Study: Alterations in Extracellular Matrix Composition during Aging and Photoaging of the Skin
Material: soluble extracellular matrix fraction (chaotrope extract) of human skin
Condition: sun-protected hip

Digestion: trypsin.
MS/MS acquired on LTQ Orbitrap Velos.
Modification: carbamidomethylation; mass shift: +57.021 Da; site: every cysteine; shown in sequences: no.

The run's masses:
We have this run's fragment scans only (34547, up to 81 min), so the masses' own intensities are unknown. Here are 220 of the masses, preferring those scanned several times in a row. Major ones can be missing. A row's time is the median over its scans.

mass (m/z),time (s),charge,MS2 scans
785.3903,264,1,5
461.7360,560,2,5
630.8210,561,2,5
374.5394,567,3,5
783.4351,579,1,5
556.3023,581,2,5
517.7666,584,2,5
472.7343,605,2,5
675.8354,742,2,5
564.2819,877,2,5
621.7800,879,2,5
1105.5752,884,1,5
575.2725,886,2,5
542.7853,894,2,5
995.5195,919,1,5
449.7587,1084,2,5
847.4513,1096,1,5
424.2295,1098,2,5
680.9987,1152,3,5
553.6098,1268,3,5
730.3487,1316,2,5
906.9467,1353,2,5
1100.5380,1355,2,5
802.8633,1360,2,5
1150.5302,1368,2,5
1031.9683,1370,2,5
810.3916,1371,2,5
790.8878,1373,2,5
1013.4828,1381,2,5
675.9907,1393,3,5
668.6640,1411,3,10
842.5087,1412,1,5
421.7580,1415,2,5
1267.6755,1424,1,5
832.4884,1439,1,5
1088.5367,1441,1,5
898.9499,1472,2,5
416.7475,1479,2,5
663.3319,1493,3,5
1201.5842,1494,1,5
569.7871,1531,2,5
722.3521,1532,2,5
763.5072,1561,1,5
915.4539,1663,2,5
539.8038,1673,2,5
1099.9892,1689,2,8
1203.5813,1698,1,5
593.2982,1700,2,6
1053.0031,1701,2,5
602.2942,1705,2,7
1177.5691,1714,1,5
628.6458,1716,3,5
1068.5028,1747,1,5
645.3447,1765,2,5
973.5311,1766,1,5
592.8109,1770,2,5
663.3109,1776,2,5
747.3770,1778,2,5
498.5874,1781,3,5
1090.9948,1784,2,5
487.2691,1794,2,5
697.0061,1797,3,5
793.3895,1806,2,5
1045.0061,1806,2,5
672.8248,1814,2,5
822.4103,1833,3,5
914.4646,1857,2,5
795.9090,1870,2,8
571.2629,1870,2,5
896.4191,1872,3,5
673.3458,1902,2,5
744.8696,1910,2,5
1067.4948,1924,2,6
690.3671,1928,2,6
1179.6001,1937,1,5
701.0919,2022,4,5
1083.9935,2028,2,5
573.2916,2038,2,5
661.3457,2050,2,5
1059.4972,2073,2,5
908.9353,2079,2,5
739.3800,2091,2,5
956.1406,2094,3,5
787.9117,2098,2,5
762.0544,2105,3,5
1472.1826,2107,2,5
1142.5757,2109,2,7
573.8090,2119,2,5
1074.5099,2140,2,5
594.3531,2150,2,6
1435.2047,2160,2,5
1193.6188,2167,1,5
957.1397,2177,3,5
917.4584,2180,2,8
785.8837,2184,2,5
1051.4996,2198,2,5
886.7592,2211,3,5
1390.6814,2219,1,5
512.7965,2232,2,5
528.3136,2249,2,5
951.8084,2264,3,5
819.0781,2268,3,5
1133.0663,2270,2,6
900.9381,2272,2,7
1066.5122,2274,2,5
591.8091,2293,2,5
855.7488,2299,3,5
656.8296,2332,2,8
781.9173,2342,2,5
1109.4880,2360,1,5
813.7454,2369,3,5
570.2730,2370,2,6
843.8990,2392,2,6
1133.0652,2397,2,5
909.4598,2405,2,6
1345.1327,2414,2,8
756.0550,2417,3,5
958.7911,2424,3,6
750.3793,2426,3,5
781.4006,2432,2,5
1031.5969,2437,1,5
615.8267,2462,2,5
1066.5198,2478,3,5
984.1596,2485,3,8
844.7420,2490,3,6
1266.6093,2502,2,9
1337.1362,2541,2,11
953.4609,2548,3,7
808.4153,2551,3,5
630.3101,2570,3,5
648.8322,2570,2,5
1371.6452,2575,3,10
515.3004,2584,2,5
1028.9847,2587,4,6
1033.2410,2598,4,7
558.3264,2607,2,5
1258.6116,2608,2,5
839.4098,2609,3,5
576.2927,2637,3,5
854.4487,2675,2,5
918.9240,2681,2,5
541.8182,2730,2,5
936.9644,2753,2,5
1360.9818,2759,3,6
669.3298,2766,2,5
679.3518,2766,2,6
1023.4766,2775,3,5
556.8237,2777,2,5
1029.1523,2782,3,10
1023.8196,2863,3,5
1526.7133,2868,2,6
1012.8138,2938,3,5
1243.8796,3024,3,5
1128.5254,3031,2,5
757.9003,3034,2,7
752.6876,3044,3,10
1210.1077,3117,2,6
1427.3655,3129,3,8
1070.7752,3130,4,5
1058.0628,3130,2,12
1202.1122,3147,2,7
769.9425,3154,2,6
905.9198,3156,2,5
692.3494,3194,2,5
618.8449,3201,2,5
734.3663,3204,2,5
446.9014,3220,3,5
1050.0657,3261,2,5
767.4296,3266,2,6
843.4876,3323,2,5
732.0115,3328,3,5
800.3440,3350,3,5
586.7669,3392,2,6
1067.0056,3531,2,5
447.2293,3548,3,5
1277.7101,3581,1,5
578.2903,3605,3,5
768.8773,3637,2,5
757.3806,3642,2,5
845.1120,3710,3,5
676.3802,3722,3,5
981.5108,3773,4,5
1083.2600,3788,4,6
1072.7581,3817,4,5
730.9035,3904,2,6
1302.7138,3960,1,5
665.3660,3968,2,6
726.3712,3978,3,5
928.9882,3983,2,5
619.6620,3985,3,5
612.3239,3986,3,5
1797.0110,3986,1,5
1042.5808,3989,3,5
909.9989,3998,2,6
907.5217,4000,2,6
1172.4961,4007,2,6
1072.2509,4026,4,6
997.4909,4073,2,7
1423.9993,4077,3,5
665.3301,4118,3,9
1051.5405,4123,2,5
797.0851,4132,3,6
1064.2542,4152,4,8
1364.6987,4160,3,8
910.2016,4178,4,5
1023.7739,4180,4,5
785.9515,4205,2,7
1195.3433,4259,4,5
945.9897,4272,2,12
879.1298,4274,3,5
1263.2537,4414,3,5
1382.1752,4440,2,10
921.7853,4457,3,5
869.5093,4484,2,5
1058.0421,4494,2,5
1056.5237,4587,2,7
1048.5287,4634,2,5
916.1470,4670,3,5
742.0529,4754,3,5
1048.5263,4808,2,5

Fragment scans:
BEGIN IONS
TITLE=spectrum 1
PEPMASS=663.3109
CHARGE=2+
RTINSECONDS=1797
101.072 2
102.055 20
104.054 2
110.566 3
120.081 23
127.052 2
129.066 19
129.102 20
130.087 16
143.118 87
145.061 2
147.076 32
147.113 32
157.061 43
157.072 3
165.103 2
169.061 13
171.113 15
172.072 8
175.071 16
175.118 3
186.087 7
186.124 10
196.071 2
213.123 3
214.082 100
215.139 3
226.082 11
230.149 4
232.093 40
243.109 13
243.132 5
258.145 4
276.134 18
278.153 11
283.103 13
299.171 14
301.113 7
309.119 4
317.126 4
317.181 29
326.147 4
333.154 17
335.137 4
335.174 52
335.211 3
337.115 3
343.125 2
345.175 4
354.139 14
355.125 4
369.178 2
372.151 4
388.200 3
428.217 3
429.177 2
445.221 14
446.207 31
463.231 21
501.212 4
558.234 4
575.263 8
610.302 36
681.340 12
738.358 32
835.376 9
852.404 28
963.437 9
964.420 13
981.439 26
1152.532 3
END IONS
Proposed sequence: SSGIENGAFQGMK
Match probability: 0.99
Identified fragments:
101.072: Q immonium
102.055: E immonium
104.054: M immonium
120.081: F immonium
127.052: internal-SG-H2O
129.066: internal-GA
129.102: y1-H2O
130.087: y1-NH3
143.118: internal-GI-CO
145.061: internal-SG
147.076: a2
147.113: y1
157.061: b2-H2O
171.113: internal-GI
172.072: internal-NG
175.071: b2
186.087: internal-QG
214.082: b3-H2O
215.139: internal-IE-CO
232.093: b3
243.109: internal-NGA
243.132: internal-IE
258.145: internal-SGI
276.134: internal-FQ
278.153: y2
283.103: internal-ENG-H2O
301.113: internal-ENG
317.126: internal-QGM
317.181: a4
333.154: internal-FQG
335.174: y3
345.175: b4
372.151: internal-ENGA
445.221: y4-H2O
446.207: y4-NH3
463.231: y4
610.302: y5
681.340: y6
738.358: y7
835.376: y8-NH3
852.404: y8
963.437: y9-H2O
964.420: y9-NH3
981.439: y9

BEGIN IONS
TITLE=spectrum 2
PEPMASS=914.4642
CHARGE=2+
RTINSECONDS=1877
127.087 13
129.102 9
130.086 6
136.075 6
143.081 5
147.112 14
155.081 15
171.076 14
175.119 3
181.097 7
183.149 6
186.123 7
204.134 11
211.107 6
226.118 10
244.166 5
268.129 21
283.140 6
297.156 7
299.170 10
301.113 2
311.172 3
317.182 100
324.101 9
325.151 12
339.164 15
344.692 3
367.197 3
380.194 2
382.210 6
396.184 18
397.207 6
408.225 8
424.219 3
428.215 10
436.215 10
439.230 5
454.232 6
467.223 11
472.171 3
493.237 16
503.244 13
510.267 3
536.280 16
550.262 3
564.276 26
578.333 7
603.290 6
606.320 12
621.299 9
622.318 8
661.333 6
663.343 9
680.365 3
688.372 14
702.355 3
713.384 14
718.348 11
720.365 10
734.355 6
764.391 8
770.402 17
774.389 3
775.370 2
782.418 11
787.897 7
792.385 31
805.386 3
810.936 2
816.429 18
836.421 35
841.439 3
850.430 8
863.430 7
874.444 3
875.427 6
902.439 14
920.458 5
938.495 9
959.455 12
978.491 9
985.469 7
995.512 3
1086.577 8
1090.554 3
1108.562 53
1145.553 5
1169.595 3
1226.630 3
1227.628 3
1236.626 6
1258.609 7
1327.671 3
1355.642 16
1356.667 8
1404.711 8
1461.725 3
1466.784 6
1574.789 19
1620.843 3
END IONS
Proposed sequence: VGPP(ox)GPAGAP(ox)GPAGPLGEP(ox)GK
Match probability: 0.90
Identified fragments:
129.102: a2
130.086: y1-NH3
147.112: y1
186.123: y2-H2O
204.134: y2
226.118: internal-GPA
268.129: internal-GPP(ox)
283.140: internal-GPAG
297.156: internal-PAGA
299.170: y3-H2O
317.182: y3
325.151: internal-GPP(ox)G
339.164: internal-P(ox)GPA
367.197: b4
396.184: internal-P(ox)GPAG
397.207: internal-PLGE
424.219: b5
428.215: y4-H2O
467.223: internal-P(ox)GPAGA
493.237: internal-PP(ox)GPAG
503.244: y5
702.355: b9-H2O
713.384: y7
720.365: b9
770.402: y8
787.897: y18 2+
836.421: y19 2+
841.439: y9
938.495: y10
978.491: y11-NH3
995.512: y11
1090.554: y12-H2O
1108.562: y12
1236.626: y14
1404.711: y16
1461.725: y17
1574.789: y18

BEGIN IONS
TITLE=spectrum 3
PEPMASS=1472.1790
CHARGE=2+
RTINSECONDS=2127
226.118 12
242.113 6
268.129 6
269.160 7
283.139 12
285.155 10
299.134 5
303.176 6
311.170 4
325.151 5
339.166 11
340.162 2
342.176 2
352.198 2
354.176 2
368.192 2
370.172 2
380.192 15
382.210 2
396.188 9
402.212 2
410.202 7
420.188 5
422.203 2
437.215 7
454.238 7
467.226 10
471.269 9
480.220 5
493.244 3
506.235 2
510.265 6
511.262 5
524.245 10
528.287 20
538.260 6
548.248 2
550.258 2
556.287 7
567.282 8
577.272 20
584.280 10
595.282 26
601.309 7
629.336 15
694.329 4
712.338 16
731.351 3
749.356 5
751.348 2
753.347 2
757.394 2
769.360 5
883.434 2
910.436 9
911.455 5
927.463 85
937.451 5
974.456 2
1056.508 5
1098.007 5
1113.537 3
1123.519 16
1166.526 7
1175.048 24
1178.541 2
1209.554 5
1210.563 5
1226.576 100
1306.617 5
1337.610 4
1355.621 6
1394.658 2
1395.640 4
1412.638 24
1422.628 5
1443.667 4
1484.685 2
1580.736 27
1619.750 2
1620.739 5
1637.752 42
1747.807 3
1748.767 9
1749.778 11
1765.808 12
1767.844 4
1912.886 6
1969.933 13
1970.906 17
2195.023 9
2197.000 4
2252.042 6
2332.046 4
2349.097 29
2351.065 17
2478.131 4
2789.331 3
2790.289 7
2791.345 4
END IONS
Proposed sequence: GPP(ox)GAAGAPGPQGFQGPAGEP(ox)GEP(ox)GQTGPAGAR
Match probability: 0.70
Other possibilities: something else (0.30)
Identified fragments:
226.118: internal-PQ
242.113: internal-P(ox)GA
268.129: b3
283.139: internal-GPQ
299.134: internal-P(ox)GQ
303.176: y3
325.151: b4
339.166: internal-PP(ox)GA
340.162: internal-GPQG
354.176: internal-QGPA
368.192: a5
370.172: internal-P(ox)GAAG
380.192: internal-PGPQ
396.188: b5
410.202: internal-PP(ox)GAA
437.215: internal-PGPQG
454.238: y5-NH3
467.226: b6
471.269: y5
506.235: b7-H2O
511.262: y6-NH3
524.245: b7
528.287: y6
577.272: b8-H2O
584.280: internal-PGPQGF
595.282: b8
629.336: y7
731.351: b10-H2O
749.356: b10
757.394: y8
910.436: y10-NH3
927.463: y10
974.456: b12
1056.508: y11
1098.007: y23 2+
1113.537: y12
1166.526: y25-NH3 2+
1175.048: y25 2+
1209.554: y13-NH3
1210.563: y26 2+
1226.576: y13
1306.617: b15
1337.610: y14-H2O
1355.621: y14
1412.638: y15
1443.667: y32 2+
1580.736: y17
1619.750: y18-H2O
1620.739: y18-NH3
1637.752: y18
1747.807: y19-H2O
1748.767: y19-NH3
1749.778: y19-NH3 13C
1765.808: y19
1912.886: y20
2195.023: y23
2252.042: y24
2332.046: y25-NH3
2349.097: y25

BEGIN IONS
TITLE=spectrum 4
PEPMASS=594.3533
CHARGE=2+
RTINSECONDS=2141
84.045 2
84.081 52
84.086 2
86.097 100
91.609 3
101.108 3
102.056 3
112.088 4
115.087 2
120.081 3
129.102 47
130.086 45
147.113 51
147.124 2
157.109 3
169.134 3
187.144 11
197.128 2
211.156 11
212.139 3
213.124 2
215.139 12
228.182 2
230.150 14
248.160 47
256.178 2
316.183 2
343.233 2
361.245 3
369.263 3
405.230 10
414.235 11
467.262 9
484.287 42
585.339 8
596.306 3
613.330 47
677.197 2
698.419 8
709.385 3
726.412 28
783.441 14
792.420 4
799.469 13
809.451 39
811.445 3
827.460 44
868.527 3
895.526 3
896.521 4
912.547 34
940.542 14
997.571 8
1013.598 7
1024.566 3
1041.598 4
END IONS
Proposed sequence: RVLDELTLTK
Match probability: 0.99
Identified fragments:
84.045: E-H2O immonium
84.081: K-NH3 immonium
86.097: L/I immonium
101.108: K immonium
102.056: E immonium
112.088: R-NH3 immonium
129.102: y1-H2O
130.086: y1-NH3
147.113: y1
187.144: internal-LT-CO
197.128: internal-LT-H2O
215.139: internal-LT
228.182: a2
230.150: y2-H2O
248.160: y2
256.178: b2
343.233: y3-H2O
361.245: y3
369.263: b3
405.230: b7-H2O 2+
414.235: b7 2+
467.262: b4-NH3
484.287: b4
585.339: prec-H2O 2+
596.306: b5-NH3
613.330: b5
698.419: a6
709.385: b6-NH3
726.412: b6
799.469: a7
809.451: b7-H2O
827.460: b7
912.547: a8
940.542: b8
1013.598: y9-H2O
1024.566: b9-NH3
1041.598: b9

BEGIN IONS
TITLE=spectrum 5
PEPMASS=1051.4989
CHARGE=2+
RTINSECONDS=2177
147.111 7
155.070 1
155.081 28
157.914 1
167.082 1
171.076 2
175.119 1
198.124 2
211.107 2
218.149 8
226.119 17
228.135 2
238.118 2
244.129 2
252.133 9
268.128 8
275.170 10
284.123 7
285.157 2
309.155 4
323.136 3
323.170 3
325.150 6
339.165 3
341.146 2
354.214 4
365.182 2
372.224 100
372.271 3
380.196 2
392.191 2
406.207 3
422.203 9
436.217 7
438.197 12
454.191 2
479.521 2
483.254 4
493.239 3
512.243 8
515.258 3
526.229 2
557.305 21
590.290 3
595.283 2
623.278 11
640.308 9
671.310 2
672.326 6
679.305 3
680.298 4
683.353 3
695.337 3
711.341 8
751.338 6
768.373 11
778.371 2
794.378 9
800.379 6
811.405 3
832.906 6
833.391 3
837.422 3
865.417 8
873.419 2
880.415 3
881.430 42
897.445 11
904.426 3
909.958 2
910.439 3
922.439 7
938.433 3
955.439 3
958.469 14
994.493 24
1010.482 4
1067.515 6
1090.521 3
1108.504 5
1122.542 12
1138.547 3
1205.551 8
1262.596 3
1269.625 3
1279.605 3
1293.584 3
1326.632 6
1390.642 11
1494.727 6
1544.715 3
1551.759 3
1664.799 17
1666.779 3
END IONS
Proposed sequence: GEPGPP(ox)GPAGFAGPPGADGQPGAK
Match probability: 0.90
Identified fragments:
147.111: y1
155.081: internal-PG
171.076: internal-P(ox)G
198.124: internal-QP-CO
211.107: internal-PP(ox)
218.149: y2
226.119: internal-QP
252.133: internal-PGP
268.128: internal-GPP(ox)
275.170: y3
284.123: b3
309.155: internal-GPPG
323.136: b4-H2O
323.170: internal-AGPP
325.150: internal-GPP(ox)G
339.165: internal-P(ox)GPA
341.146: b4
354.214: y4-H2O
365.182: internal-PGPP(ox)
372.224: y4
422.203: internal-PGPP(ox)G
436.217: internal-PP(ox)GPA
438.197: b5
483.254: y5-NH3
493.239: internal-PP(ox)GPAG
557.305: y6
672.326: y7
800.379: y9
832.906: y19 2+
833.391: b10
880.415: y10-NH3
881.430: y20 2+
897.445: y10
909.958: y21 2+
958.469: y22 2+
994.493: y11
1108.504: b13
1122.542: y13
1205.551: b14
1269.625: y14
1326.632: y15
1494.727: y17
1551.759: y18
1664.799: y19

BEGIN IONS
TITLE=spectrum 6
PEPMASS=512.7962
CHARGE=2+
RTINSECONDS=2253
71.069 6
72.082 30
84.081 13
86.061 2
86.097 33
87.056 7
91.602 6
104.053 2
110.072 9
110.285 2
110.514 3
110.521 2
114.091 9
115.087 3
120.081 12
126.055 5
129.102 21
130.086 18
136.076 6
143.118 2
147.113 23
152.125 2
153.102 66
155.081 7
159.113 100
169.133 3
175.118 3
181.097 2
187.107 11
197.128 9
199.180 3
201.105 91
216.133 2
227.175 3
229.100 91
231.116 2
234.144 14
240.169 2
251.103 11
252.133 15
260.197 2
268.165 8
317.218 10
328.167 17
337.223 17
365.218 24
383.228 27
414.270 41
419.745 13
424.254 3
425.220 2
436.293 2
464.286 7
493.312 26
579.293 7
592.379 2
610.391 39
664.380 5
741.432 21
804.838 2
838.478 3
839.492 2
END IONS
Proposed sequence: SVPMVPPGIK
Match probability: 0.99
Identified fragments:
72.082: V immonium
84.081: K-NH3 immonium
86.097: L/I immonium
104.053: M immonium
129.102: y1-H2O
130.086: y1-NH3
147.113: y1
159.113: a2
187.107: b2
252.133: internal-PPG
260.197: y2
268.165: internal-PGI
317.218: y3
328.167: internal-VPM
365.218: internal-PPGI
414.270: y4
419.745: y8 2+
425.220: internal-PMVP
579.293: internal-PMVPPG
610.391: y6
741.432: y7
838.478: y8

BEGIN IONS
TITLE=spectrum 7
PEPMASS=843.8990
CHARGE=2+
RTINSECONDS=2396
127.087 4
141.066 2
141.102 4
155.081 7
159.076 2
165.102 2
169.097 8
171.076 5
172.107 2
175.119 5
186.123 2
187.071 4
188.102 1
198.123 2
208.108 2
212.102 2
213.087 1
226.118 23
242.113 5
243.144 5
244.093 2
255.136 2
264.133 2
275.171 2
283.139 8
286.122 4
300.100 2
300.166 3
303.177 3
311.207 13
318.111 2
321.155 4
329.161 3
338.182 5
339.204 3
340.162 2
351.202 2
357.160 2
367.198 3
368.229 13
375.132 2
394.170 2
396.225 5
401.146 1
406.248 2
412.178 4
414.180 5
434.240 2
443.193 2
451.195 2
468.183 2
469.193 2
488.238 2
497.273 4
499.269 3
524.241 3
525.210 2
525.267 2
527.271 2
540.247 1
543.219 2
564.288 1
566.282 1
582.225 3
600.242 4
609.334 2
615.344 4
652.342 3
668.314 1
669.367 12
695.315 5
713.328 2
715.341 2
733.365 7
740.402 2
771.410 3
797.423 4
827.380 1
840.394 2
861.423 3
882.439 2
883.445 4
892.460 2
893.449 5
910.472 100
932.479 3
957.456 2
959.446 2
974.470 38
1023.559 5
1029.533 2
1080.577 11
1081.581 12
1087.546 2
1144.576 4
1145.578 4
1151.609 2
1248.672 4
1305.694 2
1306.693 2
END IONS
Proposed sequence: GEMGPAGIP(ox)GAP(ox)GLM(ox)GAR
Match probability: 0.75
Other possibilities: something else (0.25)
Identified fragments:
159.076: a2
175.119: y1
187.071: b2
300.100: b3-H2O
303.177: y3
318.111: b3
375.132: b4
525.210: b6-H2O
543.219: b6
600.242: b7
669.367: y7-CH4SO
695.315: b8-H2O
713.328: b8
733.365: y7
740.402: y8-CH4SO
797.423: y9-CH4SO
861.423: y9
910.472: y10-CH4SO
974.470: y10
1023.559: y11-CH4SO
1080.577: y12-CH4SO
1081.581: y12-CH4SO 13C
1087.546: y11
1144.576: y12
1145.578: y12 13C
1151.609: y13-CH4SO
1248.672: y14-CH4SO
1305.694: y15-CH4SO
1306.693: y15-CH4SO 13C

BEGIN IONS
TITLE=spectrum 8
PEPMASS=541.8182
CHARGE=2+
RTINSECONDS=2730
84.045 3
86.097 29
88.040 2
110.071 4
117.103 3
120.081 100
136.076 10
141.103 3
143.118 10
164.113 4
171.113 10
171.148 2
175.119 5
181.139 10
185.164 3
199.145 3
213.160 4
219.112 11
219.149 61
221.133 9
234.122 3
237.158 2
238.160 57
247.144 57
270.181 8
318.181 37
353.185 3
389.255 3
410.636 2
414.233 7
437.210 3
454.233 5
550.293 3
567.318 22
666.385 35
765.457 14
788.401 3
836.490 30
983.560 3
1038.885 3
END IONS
Proposed sequence: VFAVVITDGR(+6)
Match probability: 0.99
Identified fragments:
86.097: L/I immonium
88.040: D immonium
120.081: F immonium
143.118: internal-AV-CO
164.113: y1-NH3
171.113: internal-AV
171.148: internal-VV-CO
181.139: y1
185.164: internal-VI-CO
199.145: internal-VV
213.160: internal-VI
219.112: internal-FA
219.149: a2
221.133: y2-NH3
238.160: y2
247.144: b2
270.181: internal-AVV
318.181: b3
353.185: y3
437.210: y4-NH3
454.233: y4
550.293: y5-NH3
567.318: y5
666.385: y6
765.457: y7
836.490: y8
983.560: y9

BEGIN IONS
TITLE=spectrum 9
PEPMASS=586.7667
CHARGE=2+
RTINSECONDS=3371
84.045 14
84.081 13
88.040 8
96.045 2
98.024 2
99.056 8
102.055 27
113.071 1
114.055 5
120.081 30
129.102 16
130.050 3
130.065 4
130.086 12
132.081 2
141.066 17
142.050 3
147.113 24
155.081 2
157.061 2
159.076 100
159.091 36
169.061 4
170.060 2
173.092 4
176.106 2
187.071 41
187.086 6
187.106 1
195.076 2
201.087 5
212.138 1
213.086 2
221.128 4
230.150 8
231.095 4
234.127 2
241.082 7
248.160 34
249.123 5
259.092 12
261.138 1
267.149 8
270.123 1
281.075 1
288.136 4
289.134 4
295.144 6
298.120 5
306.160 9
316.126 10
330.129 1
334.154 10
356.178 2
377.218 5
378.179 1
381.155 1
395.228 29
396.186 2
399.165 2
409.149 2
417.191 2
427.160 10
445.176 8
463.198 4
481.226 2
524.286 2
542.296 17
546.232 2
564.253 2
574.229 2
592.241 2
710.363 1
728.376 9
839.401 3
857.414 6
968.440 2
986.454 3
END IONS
Proposed sequence: DAEEWFFTK
Match probability: 0.99
Identified fragments:
84.045: E-H2O immonium
84.081: K-NH3 immonium
88.040: a1
102.055: E immonium
120.081: F immonium
129.102: y1-H2O
130.086: y1-NH3
147.113: y1
159.076: a2
159.091: W immonium
169.061: b2-H2O
173.092: internal-AE-CO
187.071: b2
201.087: internal-AE
221.128: internal-FT-CO
230.150: y2-H2O
231.095: internal-EE-CO
241.082: internal-EE-H2O
248.160: y2
249.123: internal-FT
259.092: internal-EE
267.149: internal-FF-CO
295.144: internal-FF
306.160: internal-WF-CO
330.129: internal-AEE
334.154: internal-WF
356.178: y5-NH3 2+
377.218: y3-H2O
395.228: y3
463.198: internal-EWF
481.226: internal-WFF
524.286: y4-H2O
542.296: y4
592.241: internal-EEWF
710.363: y5-H2O
728.376: y5
839.401: y6-H2O
857.414: y6
968.440: y7-H2O
986.454: y7

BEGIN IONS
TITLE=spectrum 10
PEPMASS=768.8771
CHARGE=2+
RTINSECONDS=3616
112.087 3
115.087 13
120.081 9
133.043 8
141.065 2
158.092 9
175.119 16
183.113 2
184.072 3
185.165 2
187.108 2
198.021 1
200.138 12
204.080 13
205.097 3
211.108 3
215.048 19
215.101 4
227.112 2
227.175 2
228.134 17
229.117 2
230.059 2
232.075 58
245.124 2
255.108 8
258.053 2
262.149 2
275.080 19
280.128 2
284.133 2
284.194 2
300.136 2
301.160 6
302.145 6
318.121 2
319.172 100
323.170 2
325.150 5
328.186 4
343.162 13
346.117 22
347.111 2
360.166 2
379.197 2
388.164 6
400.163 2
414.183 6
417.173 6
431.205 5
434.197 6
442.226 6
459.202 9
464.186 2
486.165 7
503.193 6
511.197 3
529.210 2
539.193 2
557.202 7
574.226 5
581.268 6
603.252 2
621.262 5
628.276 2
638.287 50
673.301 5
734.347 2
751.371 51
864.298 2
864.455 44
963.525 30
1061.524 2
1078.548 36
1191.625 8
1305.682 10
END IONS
Proposed sequence: ACNLDVILGFDGSR
Match probability: 0.99
Identified fragments:
112.087: R-NH3 immonium
120.081: F immonium
133.043: C(cam) immonium
158.092: y1-NH3
175.119: y1
187.108: internal-DV-CO
200.138: internal-NL-CO
204.080: a2
205.097: internal-GF
215.101: internal-DV
227.175: internal-IL
228.134: internal-NL
229.117: internal-LD
232.075: b2
245.124: y2-NH3
262.149: y2
275.080: internal-CN
284.194: internal-ILG
301.160: y3-H2O
302.145: y3-NH3
318.121: a3
319.172: y3
328.186: internal-LDV
343.162: internal-NLD
346.117: b3
388.164: internal-CNL
417.173: y4-NH3
431.205: a4
434.197: y4
442.226: internal-NLDV
459.202: b4
503.193: internal-CNLD
557.202: b5-NH3
574.226: b5
581.268: y5
621.262: y6-NH3
638.287: y6
673.301: b6
734.347: y7-NH3
751.371: y7
864.455: y8
963.525: y9
1061.524: y10-NH3
1078.548: y10
1191.625: y11
1305.682: y12

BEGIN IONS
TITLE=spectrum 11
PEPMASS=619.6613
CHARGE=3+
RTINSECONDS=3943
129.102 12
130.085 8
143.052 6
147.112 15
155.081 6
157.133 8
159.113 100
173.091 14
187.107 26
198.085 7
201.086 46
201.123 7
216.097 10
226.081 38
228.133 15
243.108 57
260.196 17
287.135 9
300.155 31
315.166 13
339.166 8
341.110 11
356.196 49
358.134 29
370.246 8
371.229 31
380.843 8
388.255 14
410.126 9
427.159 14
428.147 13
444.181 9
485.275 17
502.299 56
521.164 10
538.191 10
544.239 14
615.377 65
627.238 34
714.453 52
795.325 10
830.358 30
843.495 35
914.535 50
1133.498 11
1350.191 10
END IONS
Proposed sequence: SVQNDSQAIAEVLNQLK
Match probability: 0.99
Identified fragments:
129.102: y1-H2O
130.085: y1-NH3
147.112: y1
159.113: a2
173.091: internal-AE-CO
187.107: b2
198.085: internal-SQ-H2O
201.086: internal-AE
216.097: internal-SQ
228.133: internal-VQ
243.108: internal-QN
260.196: y2
287.135: internal-SQA
300.155: internal-AEV
315.166: b3
358.134: internal-QND
370.246: y3-H2O
371.229: y3-NH3
388.255: y3
485.275: y4-NH3
502.299: y4
544.239: b5
615.377: y5
714.453: y6
830.358: b8
843.495: y7
914.535: y8

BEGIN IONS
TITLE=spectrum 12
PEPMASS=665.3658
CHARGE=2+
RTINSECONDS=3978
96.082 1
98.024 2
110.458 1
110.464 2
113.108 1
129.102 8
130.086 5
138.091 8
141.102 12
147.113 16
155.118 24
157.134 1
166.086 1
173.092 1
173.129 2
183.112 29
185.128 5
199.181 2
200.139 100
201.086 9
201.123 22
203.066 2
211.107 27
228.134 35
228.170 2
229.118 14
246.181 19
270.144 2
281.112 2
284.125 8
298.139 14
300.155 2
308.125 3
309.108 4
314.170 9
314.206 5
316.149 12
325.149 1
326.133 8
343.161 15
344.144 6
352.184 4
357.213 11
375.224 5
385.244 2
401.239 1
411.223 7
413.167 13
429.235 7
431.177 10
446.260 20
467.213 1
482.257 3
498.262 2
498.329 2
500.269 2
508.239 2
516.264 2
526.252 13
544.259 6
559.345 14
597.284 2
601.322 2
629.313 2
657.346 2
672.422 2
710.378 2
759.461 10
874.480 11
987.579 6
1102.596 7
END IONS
Proposed sequence: NLDLDSIIAEVK
Match probability: 0.99
Identified fragments:
129.102: y1-H2O
130.086: y1-NH3
147.113: y1
157.134: internal-IA-CO
173.092: internal-AE-CO
173.129: internal-SI-CO
183.112: internal-SI-H2O
185.128: internal-IA
200.139: a2
201.086: internal-AE
201.123: internal-SI
203.066: internal-DS
211.107: b2-NH3
228.134: b2
228.170: y2-H2O
229.118: internal-LD
246.181: y2
298.139: internal-LDS-H2O
300.155: internal-AEV
314.170: internal-IAE
314.206: internal-SII
316.149: internal-LDS
325.149: b3-H2O
326.133: b3-NH3
343.161: b3
344.144: internal-DLD
357.213: y3-H2O
375.224: y3
385.244: internal-SIIA
429.235: y4-NH3
431.177: internal-DLDS
446.260: y4
559.345: y5
672.422: y6
759.461: y7
874.480: y8
987.579: y9
1102.596: y10

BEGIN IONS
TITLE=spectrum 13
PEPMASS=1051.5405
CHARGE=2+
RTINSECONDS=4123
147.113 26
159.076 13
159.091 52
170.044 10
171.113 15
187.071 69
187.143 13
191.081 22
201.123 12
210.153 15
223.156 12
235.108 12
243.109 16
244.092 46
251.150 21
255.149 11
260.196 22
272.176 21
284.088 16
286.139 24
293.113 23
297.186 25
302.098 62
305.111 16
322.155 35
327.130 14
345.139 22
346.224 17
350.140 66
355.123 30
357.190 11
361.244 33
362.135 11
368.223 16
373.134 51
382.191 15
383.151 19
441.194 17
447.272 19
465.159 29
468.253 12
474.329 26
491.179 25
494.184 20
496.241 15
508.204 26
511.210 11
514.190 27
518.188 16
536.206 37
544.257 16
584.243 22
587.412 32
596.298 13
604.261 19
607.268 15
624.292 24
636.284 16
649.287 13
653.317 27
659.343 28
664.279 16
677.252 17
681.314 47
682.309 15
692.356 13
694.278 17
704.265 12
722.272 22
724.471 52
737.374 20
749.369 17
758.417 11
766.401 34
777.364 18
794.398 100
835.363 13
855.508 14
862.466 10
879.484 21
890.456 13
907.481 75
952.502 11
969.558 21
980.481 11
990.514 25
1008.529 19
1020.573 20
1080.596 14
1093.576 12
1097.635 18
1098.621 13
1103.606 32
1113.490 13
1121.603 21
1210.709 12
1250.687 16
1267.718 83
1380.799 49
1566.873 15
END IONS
Proposed sequence: ADGEYWLGLQNMHLLTLK
Match probability: 0.99
Identified fragments:
147.113: y1
159.076: a2
159.091: W immonium
187.071: b2
244.092: b3
260.196: y2
284.088: internal-DGE-H2O
302.098: internal-DGE
345.139: a4
355.123: b4-H2O
357.190: internal-WLG
361.244: y3
373.134: b4
382.191: internal-MHL
383.151: internal-NMH
465.159: internal-DGEY
474.329: y4
511.210: internal-QNMH
518.188: b5-H2O
587.412: y5
694.278: a6
704.265: b6-H2O
722.272: b6
724.471: y6
835.363: b7
855.508: y7
969.558: y8
1080.596: y9-NH3
1210.709: y10
1250.687: y11-NH3
1267.718: y11
1380.799: y12
1566.873: y13

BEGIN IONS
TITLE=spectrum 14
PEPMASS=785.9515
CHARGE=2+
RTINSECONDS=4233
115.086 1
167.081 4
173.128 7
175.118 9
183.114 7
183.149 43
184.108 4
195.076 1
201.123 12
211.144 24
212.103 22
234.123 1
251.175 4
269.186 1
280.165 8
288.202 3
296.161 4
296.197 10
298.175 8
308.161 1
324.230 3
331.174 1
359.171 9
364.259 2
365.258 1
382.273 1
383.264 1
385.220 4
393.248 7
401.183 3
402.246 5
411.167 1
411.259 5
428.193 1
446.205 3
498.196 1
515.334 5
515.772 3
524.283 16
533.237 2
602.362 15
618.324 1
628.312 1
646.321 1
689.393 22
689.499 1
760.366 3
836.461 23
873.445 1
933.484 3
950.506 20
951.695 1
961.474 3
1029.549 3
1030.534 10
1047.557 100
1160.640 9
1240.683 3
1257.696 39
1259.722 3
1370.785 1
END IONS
Proposed sequence: ISLPLPNFSSLNLR
Match probability: 0.99
Identified fragments:
173.128: a2
175.118: y1
183.114: b2-H2O
183.149: internal-LP-CO
184.108: internal-PN-CO
201.123: b2
211.144: internal-LP
212.103: internal-PN
280.165: internal-SLP-H2O
288.202: y2
296.197: b3-H2O
298.175: internal-SLP
324.230: internal-LPL
359.171: internal-PNF
383.264: a4
385.220: y3-NH3
393.248: b4-H2O
402.246: y3
411.259: b4
446.205: internal-PNFS
515.334: y4
515.772: y9-NH3 2+
524.283: y9 2+
533.237: internal-PNFSS
602.362: y5
646.321: internal-PNFSSL
689.393: y6
836.461: y7
933.484: y8-NH3
950.506: y8
1029.549: y9-H2O
1030.534: y9-NH3
1047.557: y9
1160.640: y10
1257.696: y11
1370.785: y12

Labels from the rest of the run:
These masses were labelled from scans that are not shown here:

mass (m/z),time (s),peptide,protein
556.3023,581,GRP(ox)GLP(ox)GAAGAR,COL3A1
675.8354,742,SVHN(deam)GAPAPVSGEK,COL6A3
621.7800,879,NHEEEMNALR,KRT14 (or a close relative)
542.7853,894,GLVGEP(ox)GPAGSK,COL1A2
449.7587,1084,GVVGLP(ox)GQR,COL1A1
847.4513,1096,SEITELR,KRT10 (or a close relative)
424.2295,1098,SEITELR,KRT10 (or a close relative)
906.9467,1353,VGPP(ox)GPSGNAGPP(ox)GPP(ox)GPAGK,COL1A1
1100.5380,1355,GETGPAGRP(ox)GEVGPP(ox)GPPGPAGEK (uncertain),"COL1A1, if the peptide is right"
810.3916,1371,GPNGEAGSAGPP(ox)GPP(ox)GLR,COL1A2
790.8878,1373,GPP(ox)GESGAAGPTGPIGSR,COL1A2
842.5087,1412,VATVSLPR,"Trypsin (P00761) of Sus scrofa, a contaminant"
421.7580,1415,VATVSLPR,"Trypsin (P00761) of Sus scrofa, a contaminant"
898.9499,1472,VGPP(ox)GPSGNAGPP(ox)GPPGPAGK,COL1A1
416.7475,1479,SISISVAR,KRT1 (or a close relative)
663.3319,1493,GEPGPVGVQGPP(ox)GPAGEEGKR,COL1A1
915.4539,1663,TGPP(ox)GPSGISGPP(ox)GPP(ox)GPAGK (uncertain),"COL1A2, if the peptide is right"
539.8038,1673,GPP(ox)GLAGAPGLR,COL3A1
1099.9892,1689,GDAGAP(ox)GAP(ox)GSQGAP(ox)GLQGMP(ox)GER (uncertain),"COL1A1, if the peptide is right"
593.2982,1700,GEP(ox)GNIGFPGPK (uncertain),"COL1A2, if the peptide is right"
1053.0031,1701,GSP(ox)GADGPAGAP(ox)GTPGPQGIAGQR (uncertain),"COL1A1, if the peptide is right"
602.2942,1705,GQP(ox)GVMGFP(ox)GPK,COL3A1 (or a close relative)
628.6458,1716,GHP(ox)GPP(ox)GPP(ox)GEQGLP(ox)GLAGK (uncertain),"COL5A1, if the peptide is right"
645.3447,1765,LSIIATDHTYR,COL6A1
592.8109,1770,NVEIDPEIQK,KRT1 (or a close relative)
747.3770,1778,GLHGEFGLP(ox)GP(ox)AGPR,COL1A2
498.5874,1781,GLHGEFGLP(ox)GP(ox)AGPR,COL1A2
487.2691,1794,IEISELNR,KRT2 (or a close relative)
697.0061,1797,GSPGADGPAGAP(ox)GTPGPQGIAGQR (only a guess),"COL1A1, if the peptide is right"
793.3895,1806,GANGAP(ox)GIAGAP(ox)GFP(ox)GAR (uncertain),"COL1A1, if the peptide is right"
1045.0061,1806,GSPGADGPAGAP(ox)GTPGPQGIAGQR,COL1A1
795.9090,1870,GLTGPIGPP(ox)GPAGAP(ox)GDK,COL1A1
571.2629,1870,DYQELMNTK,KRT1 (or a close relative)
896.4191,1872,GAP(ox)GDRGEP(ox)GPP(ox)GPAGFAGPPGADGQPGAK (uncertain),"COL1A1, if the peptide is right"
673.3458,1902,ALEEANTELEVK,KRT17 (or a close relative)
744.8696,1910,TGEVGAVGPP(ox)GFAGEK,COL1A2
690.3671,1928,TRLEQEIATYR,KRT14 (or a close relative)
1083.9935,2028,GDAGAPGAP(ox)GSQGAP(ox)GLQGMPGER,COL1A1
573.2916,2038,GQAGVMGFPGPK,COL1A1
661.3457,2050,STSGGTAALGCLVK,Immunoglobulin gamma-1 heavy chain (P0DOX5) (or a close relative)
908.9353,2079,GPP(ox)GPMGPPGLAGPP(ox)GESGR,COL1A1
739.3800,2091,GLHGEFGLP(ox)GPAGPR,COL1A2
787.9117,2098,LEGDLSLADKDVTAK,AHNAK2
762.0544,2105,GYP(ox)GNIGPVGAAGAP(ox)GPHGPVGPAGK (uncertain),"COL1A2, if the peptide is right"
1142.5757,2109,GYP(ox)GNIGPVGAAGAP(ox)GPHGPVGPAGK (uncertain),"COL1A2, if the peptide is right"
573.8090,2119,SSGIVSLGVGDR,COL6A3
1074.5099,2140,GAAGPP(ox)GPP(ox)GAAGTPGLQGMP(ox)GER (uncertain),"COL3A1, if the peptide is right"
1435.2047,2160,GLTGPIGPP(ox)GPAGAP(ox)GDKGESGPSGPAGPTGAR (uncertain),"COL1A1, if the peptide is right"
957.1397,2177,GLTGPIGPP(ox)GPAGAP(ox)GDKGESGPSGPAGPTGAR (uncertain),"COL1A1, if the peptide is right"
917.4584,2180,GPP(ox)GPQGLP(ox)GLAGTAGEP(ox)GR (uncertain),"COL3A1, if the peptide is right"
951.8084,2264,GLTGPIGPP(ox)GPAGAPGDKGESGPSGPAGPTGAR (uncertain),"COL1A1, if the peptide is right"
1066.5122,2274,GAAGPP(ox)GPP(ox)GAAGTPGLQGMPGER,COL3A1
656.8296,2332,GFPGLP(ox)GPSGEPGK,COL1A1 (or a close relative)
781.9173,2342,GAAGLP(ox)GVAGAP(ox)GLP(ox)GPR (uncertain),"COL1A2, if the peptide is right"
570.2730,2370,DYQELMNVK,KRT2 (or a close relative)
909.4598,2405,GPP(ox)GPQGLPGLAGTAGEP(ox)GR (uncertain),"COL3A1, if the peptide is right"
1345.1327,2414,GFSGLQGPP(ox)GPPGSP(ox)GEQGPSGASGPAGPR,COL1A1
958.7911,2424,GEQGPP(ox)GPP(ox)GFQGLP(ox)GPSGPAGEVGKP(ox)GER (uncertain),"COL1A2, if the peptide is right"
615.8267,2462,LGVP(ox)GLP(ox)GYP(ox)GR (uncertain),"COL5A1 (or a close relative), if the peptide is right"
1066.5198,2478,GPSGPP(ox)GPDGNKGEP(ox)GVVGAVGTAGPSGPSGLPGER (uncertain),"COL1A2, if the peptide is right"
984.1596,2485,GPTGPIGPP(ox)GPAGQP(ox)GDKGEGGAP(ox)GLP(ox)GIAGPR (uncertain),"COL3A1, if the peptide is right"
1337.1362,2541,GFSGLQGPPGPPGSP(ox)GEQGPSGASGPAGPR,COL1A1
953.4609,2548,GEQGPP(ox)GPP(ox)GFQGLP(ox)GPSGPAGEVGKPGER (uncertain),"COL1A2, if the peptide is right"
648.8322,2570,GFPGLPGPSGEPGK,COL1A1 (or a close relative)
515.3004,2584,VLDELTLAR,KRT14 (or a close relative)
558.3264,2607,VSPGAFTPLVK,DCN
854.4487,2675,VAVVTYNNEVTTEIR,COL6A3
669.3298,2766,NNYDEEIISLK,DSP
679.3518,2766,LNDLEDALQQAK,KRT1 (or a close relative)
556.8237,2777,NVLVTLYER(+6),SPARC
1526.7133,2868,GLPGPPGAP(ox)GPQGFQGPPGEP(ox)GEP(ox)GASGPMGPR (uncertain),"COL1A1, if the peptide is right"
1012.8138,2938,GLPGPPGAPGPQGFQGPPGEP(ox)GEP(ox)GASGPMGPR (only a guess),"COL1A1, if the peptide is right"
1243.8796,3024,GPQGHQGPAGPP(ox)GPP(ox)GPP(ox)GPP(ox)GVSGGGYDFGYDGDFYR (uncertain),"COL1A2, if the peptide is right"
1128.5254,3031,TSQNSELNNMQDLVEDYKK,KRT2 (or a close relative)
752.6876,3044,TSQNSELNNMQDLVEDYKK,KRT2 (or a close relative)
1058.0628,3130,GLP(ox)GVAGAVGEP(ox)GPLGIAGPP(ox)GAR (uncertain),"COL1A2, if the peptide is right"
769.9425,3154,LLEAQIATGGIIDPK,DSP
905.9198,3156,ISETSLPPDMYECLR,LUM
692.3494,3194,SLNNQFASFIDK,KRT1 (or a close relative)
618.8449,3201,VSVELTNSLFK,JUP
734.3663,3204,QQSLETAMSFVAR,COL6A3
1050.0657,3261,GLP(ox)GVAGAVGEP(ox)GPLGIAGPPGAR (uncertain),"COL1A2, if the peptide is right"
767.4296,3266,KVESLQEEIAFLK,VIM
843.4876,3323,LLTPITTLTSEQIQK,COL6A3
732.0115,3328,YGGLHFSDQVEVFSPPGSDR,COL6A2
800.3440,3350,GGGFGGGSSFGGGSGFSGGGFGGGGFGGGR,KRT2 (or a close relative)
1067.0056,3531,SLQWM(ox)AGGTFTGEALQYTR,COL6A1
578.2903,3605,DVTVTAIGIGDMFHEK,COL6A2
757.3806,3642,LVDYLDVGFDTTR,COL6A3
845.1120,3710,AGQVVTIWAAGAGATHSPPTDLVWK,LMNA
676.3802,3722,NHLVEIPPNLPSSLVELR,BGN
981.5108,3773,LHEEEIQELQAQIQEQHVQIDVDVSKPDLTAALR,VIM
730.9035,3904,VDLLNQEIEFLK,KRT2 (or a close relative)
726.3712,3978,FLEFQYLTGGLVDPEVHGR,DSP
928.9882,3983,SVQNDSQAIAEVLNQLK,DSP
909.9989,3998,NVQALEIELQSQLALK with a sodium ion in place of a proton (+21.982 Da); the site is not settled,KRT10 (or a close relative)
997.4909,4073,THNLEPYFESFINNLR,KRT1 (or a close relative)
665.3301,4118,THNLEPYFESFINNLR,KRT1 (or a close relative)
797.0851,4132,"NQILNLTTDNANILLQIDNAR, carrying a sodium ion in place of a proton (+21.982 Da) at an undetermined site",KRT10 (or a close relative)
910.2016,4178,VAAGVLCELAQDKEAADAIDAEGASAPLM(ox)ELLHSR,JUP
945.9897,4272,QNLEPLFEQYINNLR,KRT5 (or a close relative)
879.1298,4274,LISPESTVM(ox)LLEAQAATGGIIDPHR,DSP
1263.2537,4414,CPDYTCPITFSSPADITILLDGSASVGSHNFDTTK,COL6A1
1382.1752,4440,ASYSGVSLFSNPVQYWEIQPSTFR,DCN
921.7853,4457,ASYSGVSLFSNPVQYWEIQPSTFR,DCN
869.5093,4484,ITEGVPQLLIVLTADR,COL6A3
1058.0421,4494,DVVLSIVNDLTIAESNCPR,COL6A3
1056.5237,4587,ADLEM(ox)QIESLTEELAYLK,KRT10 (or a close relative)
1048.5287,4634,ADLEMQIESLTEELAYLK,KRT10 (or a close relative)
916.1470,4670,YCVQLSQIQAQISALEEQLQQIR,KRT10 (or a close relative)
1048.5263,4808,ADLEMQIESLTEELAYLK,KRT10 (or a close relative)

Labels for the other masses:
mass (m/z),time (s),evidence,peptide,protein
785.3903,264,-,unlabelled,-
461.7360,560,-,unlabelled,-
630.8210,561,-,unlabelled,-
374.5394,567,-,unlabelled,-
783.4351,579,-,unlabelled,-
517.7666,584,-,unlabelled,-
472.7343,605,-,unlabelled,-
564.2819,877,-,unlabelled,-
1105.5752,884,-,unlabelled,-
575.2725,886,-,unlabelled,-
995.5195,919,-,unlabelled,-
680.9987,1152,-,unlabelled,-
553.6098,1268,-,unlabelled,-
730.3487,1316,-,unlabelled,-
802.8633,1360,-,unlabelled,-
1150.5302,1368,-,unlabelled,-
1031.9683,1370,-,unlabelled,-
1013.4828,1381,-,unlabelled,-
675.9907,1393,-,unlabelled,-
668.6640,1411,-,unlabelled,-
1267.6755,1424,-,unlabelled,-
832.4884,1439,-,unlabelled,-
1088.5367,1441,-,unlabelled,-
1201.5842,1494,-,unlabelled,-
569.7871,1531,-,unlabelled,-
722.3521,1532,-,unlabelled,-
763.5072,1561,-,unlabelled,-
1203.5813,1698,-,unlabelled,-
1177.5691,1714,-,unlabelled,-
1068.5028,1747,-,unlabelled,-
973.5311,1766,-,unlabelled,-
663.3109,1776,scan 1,SSGIENGAFQGMK,DCN
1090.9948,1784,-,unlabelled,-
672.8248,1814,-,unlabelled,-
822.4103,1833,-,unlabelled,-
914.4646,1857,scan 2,VGPP(ox)GPAGAP(ox)GPAGPLGEP(ox)GK,COL5A2
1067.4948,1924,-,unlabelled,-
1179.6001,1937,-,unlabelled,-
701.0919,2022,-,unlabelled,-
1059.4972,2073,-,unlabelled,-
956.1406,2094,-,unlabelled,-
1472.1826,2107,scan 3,GPP(ox)GAAGAPGPQGFQGPAGEP(ox)GEP(ox)GQTGPAGAR (uncertain),"COL1A2, if the peptide is right"
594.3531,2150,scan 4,RVLDELTLTK,KRT10 (or a close relative)
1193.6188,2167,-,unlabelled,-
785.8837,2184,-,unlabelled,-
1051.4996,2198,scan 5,GEPGPP(ox)GPAGFAGPPGADGQPGAK,COL1A1
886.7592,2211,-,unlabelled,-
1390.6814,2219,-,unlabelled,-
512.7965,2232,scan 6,SVPMVPPGIK,LUM
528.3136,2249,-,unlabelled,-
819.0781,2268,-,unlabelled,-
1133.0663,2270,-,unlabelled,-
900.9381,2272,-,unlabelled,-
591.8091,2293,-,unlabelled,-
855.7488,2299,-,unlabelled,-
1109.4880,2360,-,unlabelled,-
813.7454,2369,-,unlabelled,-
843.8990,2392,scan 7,GEMGPAGIP(ox)GAP(ox)GLM(ox)GAR (uncertain),"COL3A1, if the peptide is right"
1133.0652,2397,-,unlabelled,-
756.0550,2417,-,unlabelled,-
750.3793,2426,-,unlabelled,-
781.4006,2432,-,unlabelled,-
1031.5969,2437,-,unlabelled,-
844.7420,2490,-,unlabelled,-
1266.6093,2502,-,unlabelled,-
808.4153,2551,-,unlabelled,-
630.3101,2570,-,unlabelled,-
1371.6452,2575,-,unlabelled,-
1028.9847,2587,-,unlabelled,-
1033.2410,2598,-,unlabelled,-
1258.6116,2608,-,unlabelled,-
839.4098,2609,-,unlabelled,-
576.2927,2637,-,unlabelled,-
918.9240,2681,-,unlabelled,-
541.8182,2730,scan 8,VFAVVITDGR(+6),COL6A2
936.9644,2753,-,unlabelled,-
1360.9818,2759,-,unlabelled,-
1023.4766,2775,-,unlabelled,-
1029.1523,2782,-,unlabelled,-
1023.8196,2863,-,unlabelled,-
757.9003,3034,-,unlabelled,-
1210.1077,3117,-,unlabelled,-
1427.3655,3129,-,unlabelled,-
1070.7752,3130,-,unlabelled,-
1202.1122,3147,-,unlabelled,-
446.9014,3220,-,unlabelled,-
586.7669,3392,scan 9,DAEEWFFTK,KRT14 (or a close relative)
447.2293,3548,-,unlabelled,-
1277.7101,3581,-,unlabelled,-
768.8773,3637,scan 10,ACNLDVILGFDGSR,COL6A3
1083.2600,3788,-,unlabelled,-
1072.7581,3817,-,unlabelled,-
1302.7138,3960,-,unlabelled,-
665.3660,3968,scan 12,NLDLDSIIAEVK,KRT2 (or a close relative)
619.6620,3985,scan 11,SVQNDSQAIAEVLNQLK,DSP
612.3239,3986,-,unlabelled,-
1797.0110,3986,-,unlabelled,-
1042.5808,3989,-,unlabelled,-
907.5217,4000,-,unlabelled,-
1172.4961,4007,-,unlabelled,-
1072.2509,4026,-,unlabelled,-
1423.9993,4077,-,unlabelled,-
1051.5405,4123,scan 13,ADGEYWLGLQNMHLLTLK,MFAP4
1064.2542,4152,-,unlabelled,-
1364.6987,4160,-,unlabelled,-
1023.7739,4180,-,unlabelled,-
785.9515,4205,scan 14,ISLPLPNFSSLNLR,VIM
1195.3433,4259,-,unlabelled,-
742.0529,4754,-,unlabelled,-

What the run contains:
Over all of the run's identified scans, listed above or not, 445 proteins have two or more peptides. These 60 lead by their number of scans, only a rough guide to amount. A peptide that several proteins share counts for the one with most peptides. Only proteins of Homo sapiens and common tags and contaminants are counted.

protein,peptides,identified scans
"Keratin, type I cytoskeletal 10 (KRT10, P13645)",73,1007
"Collagen alpha-1(I) chain (COL1A1, P02452)",81,801
"Keratin, type II cytoskeletal 2 epidermal (KRT2, P35908)",76,594
"Keratin, type II cytoskeletal 1 (KRT1, P04264)",62,499
"Collagen alpha-2(I) chain (COL1A2, P08123)",78,468
"Collagen alpha-3(VI) chain (COL6A3, P12111)",155,463
"Keratin, type I cytoskeletal 14 (KRT14, P02533)",49,391
"Desmoplakin (DSP, P15924)",180,353
"Collagen alpha-1(III) chain (COL3A1, P02461)",55,252
"Keratin, type II cytoskeletal 5 (KRT5, P13647)",51,230
"Neuroblast differentiation-associated protein AHNAK (AHNAK, Q09666)",165,225
"Plectin (PLEC, Q15149)",160,205
"Collagen alpha-1(VI) chain (COL6A1, P12109)",51,196
"Fibrillin-1 (FBN1, P35555)",93,168
"Vimentin (VIM, P08670)",46,163
"Basement membrane-specific heparan sulfate proteoglycan core protein (HSPG2, P98160)",111,158
"Tenascin-X (TNXB, P22105)",109,151
"Collagen alpha-2(VI) chain (COL6A2, P12110)",45,146
"Decorin (DCN, P07585)",37,146
"Prelamin-A/C (LMNA, P02545)",51,120
"Filaggrin (FLG, P20930)",70,116
"Epiplakin (EPPK1, P58107)",74,105
"Fibronectin (FN1, P02751)",69,95
"Galectin-7 (LGALS7, P47929)",10,95
"Junction plakoglobin (JUP, P14923)",44,93
"Periostin (POSTN, Q15063)",39,78
"Mimecan (OGN, P20774)",24,77
"Filamin-A (FLNA, P21333)",61,75
"Keratin, type I cytoskeletal 15 (KRT15, P19012)",31,75
"Albumin (ALB, P02768)",40,74
"Transforming growth factor-beta-induced protein ig-h3 (TGFBI, Q15582)",27,71
"Plakophilin-1 (PKP1, Q13835)",41,68
"Keratin, type I cytoskeletal 17 (KRT17, Q04695)",25,66
"Desmoglein-1 (DSG1, Q02413)",32,60
"Filaggrin-2 (FLG2, Q5D862)",40,59
"Biglycan (BGN, P21810)",16,57
"Collagen alpha-1(VII) chain (COL7A1, Q02388)",45,56
"Periplakin (PPL, O60437)",49,55
"Collagen alpha-1(XIV) chain (COL14A1, Q05707)",38,54
"Collagen alpha-1(XII) chain (COL12A1, Q99715)",40,52
"Microfibril-associated glycoprotein 4 (MFAP4, P55083)",10,52
"Prolargin (PRELP, P51888)",19,51
"Laminin subunit beta-2 (LAMB2, P55268)",37,50
"Keratin, type II cytoskeletal 1b (KRT77, Q7Z794)",31,50
"Desmin (DES, P17661)",30,49
"Actin, cytoplasmic 1 (ACTB, P60709)",19,49
"Myosin-9 (MYH9, P35579)",38,47
"Lumican (LUM, P51884)",11,44
"Isoform 3 of Dystonin (DST, Q03001-3)",42,43
"Collagen alpha-1(V) chain (COL5A1, P20908)",23,43
"Spectrin alpha chain, non-erythrocytic 1 (SPTAN1, Q13813)",37,42
"Desmocollin-3 (DSC3, Q14574)",27,41
"Dermatopontin (DPT, Q07507)",16,41
"Envoplakin (EVPL, Q92817)",31,39
"Tripartite motif-containing protein 29 (TRIM29, Q14134)",25,39
"Desmocollin-1 (DSC1, Q08554)",24,35
"Collagen alpha-2(V) chain (COL5A2, P05997)",21,35
"Myosin-11 (MYH11, P35749)",31,34
"Keratin, type II cuticular Hb5 (KRT85, P78386)",26,34
"Laminin subunit gamma-1 (LAMC1, P11047)",29,33